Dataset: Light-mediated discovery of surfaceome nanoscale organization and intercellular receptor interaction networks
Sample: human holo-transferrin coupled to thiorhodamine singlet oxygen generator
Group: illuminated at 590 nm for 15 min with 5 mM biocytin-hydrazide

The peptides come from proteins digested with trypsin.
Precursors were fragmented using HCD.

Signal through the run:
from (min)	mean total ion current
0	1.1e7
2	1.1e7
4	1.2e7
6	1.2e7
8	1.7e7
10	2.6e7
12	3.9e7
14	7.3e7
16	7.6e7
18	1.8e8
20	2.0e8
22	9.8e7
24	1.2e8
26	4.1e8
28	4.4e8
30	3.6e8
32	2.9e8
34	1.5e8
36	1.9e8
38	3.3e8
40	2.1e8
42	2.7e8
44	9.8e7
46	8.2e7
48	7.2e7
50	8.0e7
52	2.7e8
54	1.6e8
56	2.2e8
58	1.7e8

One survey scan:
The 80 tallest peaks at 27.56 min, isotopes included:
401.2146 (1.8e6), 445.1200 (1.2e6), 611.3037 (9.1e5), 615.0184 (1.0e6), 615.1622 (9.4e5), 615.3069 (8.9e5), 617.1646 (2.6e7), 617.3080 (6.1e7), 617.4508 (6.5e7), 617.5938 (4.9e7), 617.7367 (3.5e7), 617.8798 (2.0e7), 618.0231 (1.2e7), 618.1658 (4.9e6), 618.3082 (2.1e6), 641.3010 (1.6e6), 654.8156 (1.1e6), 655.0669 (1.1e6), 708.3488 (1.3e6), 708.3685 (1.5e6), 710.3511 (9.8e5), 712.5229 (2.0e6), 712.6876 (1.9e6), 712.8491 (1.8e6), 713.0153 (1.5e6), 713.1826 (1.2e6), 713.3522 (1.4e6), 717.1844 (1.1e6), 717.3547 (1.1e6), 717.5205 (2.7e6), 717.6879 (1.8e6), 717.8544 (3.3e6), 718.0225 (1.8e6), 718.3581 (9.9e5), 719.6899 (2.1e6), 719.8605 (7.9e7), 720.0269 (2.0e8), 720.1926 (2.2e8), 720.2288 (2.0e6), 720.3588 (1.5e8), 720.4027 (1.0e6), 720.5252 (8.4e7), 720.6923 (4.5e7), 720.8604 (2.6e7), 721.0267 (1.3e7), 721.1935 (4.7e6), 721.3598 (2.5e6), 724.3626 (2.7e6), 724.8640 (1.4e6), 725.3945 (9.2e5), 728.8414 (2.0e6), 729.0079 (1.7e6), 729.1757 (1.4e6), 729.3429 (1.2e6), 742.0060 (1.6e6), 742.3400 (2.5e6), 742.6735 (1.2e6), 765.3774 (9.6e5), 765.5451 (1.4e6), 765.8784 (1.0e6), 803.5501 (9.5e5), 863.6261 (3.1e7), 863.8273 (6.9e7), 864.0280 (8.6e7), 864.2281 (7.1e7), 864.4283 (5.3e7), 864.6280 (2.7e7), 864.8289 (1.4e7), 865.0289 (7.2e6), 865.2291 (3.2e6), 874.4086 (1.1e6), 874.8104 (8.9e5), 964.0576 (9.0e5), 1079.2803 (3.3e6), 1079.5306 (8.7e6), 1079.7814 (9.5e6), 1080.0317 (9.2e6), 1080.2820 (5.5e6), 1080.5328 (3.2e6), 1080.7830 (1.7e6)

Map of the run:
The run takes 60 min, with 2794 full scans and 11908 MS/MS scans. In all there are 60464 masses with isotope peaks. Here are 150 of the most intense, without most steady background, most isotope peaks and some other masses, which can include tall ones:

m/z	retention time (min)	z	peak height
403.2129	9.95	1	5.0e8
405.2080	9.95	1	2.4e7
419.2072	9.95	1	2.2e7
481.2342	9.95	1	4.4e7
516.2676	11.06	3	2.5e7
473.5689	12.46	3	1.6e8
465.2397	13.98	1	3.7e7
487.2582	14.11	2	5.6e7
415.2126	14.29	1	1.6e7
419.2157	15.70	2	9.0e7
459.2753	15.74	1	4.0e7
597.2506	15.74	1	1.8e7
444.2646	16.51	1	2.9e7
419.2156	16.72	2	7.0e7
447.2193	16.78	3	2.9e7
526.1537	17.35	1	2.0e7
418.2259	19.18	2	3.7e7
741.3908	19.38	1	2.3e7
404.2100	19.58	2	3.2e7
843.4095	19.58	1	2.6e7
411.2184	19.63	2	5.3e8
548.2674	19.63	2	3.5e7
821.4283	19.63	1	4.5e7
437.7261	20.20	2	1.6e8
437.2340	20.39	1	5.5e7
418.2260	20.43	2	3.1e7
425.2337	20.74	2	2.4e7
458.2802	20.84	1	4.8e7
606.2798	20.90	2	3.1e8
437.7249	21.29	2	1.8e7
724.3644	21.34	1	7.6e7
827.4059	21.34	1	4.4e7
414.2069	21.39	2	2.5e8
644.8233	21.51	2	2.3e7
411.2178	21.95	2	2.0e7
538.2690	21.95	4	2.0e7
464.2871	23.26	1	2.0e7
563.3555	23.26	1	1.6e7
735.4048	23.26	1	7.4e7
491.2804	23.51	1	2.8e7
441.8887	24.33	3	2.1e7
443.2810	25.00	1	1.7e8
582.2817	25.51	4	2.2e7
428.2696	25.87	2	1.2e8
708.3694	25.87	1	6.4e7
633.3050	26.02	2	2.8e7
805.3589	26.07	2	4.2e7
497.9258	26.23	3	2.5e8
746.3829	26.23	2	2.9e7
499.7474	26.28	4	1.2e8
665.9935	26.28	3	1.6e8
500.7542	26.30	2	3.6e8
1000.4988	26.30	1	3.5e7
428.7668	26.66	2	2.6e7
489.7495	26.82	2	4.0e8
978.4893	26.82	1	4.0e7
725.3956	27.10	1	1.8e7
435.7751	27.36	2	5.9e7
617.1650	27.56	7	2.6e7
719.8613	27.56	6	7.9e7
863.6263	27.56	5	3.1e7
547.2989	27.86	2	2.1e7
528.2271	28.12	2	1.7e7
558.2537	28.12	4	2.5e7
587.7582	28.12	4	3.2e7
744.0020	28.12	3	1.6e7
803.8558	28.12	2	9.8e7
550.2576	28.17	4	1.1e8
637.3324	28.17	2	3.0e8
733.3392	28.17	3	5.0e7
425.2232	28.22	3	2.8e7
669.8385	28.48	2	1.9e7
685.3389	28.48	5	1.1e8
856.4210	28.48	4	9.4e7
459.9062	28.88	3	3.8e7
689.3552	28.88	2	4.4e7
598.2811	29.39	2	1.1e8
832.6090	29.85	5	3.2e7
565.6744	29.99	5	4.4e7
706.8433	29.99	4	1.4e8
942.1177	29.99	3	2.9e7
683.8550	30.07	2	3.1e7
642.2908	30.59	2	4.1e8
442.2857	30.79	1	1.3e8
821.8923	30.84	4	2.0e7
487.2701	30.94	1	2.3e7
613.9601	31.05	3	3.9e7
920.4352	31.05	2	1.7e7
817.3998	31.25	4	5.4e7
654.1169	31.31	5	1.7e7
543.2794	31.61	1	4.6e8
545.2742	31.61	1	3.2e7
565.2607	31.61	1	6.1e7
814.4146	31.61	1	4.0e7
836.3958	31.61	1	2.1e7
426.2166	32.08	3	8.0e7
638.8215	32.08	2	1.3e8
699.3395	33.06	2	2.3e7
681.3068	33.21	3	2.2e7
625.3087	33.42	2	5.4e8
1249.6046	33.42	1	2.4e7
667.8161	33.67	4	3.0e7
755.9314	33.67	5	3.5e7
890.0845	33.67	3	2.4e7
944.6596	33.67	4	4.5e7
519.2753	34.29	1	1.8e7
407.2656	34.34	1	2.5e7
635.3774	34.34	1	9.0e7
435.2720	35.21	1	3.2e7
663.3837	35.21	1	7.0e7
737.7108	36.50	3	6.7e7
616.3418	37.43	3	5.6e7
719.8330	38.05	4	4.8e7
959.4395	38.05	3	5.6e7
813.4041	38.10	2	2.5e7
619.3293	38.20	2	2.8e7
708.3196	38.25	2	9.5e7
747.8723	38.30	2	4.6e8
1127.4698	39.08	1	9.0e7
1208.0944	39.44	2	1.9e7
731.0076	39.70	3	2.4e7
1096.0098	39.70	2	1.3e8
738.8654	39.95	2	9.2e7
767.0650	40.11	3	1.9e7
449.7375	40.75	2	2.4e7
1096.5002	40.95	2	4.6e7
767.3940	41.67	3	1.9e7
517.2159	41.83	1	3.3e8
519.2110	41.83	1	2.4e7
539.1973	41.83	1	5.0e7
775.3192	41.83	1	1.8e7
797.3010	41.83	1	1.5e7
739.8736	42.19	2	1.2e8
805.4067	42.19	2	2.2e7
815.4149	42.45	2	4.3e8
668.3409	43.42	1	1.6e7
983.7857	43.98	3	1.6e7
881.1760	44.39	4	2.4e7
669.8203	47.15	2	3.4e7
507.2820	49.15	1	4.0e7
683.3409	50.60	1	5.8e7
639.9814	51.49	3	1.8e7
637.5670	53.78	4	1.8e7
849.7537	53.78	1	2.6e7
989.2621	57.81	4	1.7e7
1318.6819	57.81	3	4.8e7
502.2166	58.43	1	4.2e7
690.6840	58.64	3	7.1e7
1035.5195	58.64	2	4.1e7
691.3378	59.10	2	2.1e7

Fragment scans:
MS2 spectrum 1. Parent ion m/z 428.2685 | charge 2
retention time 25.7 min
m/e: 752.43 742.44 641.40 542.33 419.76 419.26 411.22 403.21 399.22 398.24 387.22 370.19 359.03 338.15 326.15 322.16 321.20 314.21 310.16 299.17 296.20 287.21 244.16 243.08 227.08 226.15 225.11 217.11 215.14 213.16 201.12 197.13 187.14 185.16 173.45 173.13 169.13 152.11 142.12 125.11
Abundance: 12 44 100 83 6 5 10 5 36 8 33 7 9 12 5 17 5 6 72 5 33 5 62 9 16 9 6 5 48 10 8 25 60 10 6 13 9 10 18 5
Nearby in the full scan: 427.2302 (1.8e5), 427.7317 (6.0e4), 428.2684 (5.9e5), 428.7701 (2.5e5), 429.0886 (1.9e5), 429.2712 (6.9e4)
First choice: LTVLGQPK - 95%
Protein: Anti-human Langerin 2G3 lambda chain (G0YP42, Mus musculus)
Fragment matches:
* 244.16 = y2
* 542.33 = y5
* 641.40 = y6
* 321.20 = y6++
* 742.44 = y7
* 215.14 = b2
* 314.21 = b3
* 226.15 = y2-H2O
* 197.13 = b2-H2O
* 296.20 = b3-H2O
* 187.14 = a2
* 419.26 = parent-H2O++
* 173.13 = int TV-CO
* 185.16 = int VL-CO
* 201.12 = int TV
* 213.16 = int VL
* 299.17 = int LGQ
* 398.24 = int VLGQ

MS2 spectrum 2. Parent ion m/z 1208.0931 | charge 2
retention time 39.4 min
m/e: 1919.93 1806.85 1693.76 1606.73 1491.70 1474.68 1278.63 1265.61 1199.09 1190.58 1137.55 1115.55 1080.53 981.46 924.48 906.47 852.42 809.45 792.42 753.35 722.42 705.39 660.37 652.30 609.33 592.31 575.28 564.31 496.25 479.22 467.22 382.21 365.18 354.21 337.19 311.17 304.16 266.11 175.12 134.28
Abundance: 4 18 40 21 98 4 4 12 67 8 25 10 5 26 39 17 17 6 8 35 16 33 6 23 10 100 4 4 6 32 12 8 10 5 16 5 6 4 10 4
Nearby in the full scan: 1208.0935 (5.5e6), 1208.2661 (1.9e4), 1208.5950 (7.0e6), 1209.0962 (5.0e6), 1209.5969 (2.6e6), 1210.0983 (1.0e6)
First choice: QGPVNLLSDPEQGVEVTGQYER - 99%
Protein: Inter-alpha-trypsin inhibitor heavy chain H4 (ITIH4, Q14624)
Fragment matches:
* 175.12 = y1
* 304.16 = y2
* 467.22 = y3
* 652.30 = y5
* 753.35 = y6
* 852.42 = y7
* 981.46 = y8
* 1080.53 = y9
* 1137.55 = y10
* 1265.61 = y11
* 1491.70 = y13
* 1606.73 = y14
* 1693.76 = y15
* 1806.85 = y16
* 1919.93 = y17
* 1115.55 = y20++
* 382.21 = b4
* 496.25 = b5
* 609.33 = b6
* 722.42 = b7
* 809.45 = b8
* 924.48 = b9
* 1278.63 = b12
* 1474.68 = y13-NH3
* 266.11 = b3-NH3
* 365.18 = b4-NH3
* 479.22 = b5-NH3
* 592.31 = b6-NH3
* 705.39 = b7-NH3
* 792.42 = b8-NH3
* 906.47 = b9-H2O
* 354.21 = a4
* 1199.09 = parent-H2O++
* 311.17 = int PVN

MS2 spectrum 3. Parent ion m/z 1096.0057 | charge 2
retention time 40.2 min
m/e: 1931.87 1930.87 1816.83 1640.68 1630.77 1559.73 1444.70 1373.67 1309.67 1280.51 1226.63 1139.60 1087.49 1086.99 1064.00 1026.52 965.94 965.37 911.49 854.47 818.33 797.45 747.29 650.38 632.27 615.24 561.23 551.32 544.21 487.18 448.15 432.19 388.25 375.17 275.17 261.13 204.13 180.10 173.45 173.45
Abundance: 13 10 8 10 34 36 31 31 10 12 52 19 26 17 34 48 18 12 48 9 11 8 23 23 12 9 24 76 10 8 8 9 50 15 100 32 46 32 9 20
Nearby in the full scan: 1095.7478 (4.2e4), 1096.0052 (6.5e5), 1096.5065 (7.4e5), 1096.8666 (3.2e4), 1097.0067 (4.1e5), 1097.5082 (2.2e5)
First choice: IM[Oxidation]NGEADAM[Oxidation]SLDGGFVYIAGK - 99%
Protein: Serotransferrin (TF, P02787)
Fragment matches:
* 204.13 = y2
* 275.17 = y3
* 388.25 = y4
* 551.32 = y5
* 650.38 = y6
* 797.45 = y7
* 854.47 = y8
* 911.49 = y9
* 1026.52 = y10
* 1139.60 = y11
* 1226.63 = y12
* 1373.67 = y13
* 1444.70 = y14
* 1559.73 = y15
* 1630.77 = y16
* 1816.83 = y18
* 1930.87 = y19
* 965.94 = y19++
* 261.13 = b2
* 375.17 = b3
* 432.19 = b4
* 561.23 = b5
* 632.27 = b6
* 747.29 = b7
* 818.33 = b8
* 965.37 = b9
* 1280.51 = b12
* 1640.68 = b16
* 1309.67 = y13-CH4SO
* 544.21 = b5-NH3
* 615.24 = b6-NH3
* 1064.00 = parent-CH4SO++
* 1086.99 = parent-H2O++
* 1087.49 = parent-NH3++
* 448.15 = int M[Oxidation]NGE
* 1931.87 = y19 iso1

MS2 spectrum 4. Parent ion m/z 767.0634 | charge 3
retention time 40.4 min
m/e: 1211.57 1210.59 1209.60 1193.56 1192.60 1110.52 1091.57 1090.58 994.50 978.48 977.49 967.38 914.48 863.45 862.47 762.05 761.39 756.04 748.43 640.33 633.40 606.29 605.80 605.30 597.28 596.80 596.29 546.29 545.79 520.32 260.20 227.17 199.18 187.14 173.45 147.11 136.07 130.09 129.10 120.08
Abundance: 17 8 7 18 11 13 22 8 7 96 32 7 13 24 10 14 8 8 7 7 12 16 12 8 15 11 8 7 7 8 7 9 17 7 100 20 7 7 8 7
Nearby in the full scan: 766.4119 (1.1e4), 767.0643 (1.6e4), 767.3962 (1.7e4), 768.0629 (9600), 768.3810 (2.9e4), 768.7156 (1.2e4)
First choice: IITHPNFNGNTLDNDIM[Oxidation]LIK - 99%
Protein: Trypsin (P00761, Sus scrofa), a common contaminant
Fragment matches:
* 147.11 = y1
* 260.20 = y2
* 187.14 = y3++
* 520.32 = y4
* 633.40 = y5
* 748.43 = y6
* 862.47 = y7
* 977.49 = y8
* 1090.58 = y9
* 545.79 = y9++
* 227.17 = b2
* 994.50 = b9
* 1209.60 = b11
* 605.30 = b11++
* 129.10 = y1-H2O
* 130.09 = y1-NH3
* 596.29 = b11-H2O++
* 199.18 = a2
* 761.39 = parent-NH3+++
* 120.08 = immonium F
* 546.29 = y9++ iso1
* 596.80 = b11-H2O++ iso1

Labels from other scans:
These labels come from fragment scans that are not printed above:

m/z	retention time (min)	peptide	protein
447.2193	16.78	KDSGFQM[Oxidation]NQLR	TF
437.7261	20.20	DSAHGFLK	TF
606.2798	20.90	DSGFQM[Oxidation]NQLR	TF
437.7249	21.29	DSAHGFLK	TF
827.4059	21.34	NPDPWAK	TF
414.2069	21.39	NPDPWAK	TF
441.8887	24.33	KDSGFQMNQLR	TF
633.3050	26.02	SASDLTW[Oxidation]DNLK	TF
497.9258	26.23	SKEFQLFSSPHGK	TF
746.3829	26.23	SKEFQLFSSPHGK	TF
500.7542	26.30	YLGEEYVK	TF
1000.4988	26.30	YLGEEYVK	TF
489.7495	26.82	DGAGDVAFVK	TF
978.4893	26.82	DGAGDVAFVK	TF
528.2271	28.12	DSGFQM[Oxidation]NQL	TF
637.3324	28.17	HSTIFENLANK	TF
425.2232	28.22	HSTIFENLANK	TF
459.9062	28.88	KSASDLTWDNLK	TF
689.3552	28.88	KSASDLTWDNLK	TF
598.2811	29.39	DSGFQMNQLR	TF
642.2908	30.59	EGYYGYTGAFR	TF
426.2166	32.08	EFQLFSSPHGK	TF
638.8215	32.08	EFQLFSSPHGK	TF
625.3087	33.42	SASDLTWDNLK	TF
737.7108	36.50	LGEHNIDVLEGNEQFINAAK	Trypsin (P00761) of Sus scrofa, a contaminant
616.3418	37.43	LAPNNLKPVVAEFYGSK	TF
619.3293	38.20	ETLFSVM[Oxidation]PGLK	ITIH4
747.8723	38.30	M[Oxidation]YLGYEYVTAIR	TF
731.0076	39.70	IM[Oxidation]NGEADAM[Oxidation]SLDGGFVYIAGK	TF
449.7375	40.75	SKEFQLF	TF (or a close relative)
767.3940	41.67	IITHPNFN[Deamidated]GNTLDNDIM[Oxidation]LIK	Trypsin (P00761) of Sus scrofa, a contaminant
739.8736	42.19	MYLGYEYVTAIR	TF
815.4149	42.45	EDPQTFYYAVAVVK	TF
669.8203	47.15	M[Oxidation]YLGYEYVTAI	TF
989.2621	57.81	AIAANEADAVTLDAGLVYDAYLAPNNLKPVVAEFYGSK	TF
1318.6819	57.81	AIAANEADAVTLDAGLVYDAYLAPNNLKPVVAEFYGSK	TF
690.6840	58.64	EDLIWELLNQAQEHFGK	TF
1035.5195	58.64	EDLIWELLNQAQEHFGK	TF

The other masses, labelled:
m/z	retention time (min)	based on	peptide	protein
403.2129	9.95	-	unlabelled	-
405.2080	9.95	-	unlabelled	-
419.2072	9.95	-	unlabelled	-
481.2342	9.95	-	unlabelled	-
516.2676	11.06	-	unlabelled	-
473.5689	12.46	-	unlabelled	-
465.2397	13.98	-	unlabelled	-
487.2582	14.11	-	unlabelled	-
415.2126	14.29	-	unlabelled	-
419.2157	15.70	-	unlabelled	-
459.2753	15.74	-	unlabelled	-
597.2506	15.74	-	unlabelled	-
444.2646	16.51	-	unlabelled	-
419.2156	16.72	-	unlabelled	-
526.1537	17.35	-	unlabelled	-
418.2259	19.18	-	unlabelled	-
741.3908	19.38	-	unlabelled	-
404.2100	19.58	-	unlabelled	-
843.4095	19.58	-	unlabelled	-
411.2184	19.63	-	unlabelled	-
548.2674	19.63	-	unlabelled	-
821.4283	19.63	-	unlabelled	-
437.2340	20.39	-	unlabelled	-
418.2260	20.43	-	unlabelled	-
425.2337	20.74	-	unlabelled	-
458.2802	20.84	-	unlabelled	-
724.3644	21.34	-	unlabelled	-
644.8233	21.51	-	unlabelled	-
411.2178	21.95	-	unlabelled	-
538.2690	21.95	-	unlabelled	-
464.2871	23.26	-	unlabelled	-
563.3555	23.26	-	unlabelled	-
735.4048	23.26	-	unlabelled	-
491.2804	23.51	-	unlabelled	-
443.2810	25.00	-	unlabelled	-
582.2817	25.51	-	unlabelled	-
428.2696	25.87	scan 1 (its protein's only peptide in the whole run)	LTVLGQPK	Anti-human Langerin 2G3 lambda chain (G0YP42) (rests on one peptide)
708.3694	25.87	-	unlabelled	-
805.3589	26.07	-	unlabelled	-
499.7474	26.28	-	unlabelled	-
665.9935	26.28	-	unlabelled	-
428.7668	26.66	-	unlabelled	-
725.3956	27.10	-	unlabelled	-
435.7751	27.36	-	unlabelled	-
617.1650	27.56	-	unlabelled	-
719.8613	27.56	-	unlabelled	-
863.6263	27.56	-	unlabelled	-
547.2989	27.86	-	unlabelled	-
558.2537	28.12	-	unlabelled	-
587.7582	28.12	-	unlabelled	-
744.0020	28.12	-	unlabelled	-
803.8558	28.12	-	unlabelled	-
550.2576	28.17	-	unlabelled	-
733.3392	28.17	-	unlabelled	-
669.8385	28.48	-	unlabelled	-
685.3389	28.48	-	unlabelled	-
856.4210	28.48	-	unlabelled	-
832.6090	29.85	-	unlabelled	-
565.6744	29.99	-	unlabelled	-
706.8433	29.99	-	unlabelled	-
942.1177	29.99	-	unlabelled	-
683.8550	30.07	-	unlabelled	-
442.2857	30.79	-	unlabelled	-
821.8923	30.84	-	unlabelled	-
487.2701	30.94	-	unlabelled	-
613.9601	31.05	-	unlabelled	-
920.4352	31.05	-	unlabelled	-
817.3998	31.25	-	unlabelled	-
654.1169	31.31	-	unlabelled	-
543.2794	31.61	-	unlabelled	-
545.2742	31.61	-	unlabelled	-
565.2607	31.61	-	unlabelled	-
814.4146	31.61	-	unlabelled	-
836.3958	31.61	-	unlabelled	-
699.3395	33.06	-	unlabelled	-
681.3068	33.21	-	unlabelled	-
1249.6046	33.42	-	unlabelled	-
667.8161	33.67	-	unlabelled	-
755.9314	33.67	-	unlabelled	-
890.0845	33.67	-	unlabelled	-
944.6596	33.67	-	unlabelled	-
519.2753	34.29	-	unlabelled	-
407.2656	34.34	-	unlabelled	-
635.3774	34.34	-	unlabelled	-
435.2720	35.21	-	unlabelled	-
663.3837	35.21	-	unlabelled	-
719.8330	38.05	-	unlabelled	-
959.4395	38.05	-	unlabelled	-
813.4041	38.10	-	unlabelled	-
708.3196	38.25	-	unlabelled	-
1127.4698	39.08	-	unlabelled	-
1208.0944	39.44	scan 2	QGPVNLLSDPEQGVEVTGQYER	ITIH4
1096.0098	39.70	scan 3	IM[Oxidation]NGEADAM[Oxidation]SLDGGFVYIAGK	TF
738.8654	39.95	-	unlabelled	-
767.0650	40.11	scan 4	IITHPNFNGNTLDNDIM[Oxidation]LIK	Trypsin (P00761) of Sus scrofa, a contaminant
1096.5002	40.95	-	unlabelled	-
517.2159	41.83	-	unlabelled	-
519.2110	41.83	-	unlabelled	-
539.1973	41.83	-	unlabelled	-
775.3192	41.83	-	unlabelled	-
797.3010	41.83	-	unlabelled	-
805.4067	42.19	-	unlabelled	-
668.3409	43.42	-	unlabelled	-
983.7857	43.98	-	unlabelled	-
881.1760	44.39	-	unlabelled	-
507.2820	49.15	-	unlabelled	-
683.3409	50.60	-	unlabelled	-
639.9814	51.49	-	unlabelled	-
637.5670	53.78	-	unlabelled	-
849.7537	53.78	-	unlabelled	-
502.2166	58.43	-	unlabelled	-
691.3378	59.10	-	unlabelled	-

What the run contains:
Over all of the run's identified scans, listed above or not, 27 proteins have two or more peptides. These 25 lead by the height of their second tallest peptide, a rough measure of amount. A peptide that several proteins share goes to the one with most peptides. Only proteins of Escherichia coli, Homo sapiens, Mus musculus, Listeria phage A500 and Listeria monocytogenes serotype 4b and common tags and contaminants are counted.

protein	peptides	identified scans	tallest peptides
Serotransferrin (TF, P02787)	139	769	5.4e8 4.6e8 4.3e8
Trypsin (P00761, Sus scrofa), a common contaminant	20	47	8.1e7 6.7e7 3.4e7
Inter-alpha-trypsin inhibitor heavy chain H4 (ITIH4, Q14624)	31	116	2.8e7 1.9e7 1.5e7
Hemopexin (HPX, P02790)	24	64	1.5e7 8.5e6 5.2e6
Complement factor I (CFI, P05156)	20	31	9.7e6 7.0e6 3.7e6
Keratin, type II cytoskeletal 1 (KRT1, P04264), a common contaminant	32	49	7.4e6 5.9e6 4.3e6
Keratin, type I cytoskeletal 10 (KRT10, P13645), a common contaminant	32	46	4.9e6 4.2e6 2.5e6
Complement factor B (CFB, P00751)	22	25	3.5e6 2.4e6 2.0e6
Immunoglobulin heavy constant alpha 1 (IGHA1, P01876)	7	10	5.1e6 2.3e6 1.5e6
Complement C2 (C2, P06681)	21	30	4.2e6 2.2e6 2.2e6
Keratin, type I cytoskeletal 9 (KRT9, P35527), a common contaminant	22	28	2.3e6 2.1e6 1.4e6
Keratin, type II cytoskeletal 2 epidermal (KRT2, P35908), a common contaminant	25	28	2.1e6 1.8e6 1.4e6
Immunoglobulin kappa light chain (P0DOX7) (or a close relative)	4	10	1.7e6 1.5e6 5.5e5
trypsin (Try10, Q792Z1, Mus musculus)	4	6	1.3e6 1.0e6 5.7e5
Fetuin-B (FETUB, Q9UGM5)	6	6	1.1e6 8.7e5 4.4e5
Plasma serine protease inhibitor (SERPINA5, P05154)	10	17	7.0e5 6.1e5 5.0e5
Beta-2-glycoprotein 1 (APOH, P02749)	3	3	2.8e6 5.1e5 1.2e5
Coagulation factor V (F5, P12259)	7	8	7.1e5 4.3e5 2.8e5
Immunoglobulin lambda constant 2 (IGLC2, P0DOY2) (or a close relative)	2	6	4.6e5 4.1e5
Keratin, type II cytoskeletal 5 (KRT5, P13647), a common contaminant	7	7	4.8e5 3.1e5 2.2e5
Plasma kallikrein (KLKB1, P03952)	5	6	6.7e5 2.5e5 1.9e5
Keratin, type I cytoskeletal 14 (KRT14, P02533) (or a close relative), a common contaminant	2	2	2.6e5 1.9e5
Insulin-like growth factor-binding protein 3 (IGFBP3, P17936)	3	4	2.7e5 1.7e5 7.1e4
Apolipoprotein A-II (APOA2, P02652)	2	2	1.8e5 1.2e5
Autotaxin (ENPP2, Q13822)	4	4	1.5e5 1.0e5 8.4e4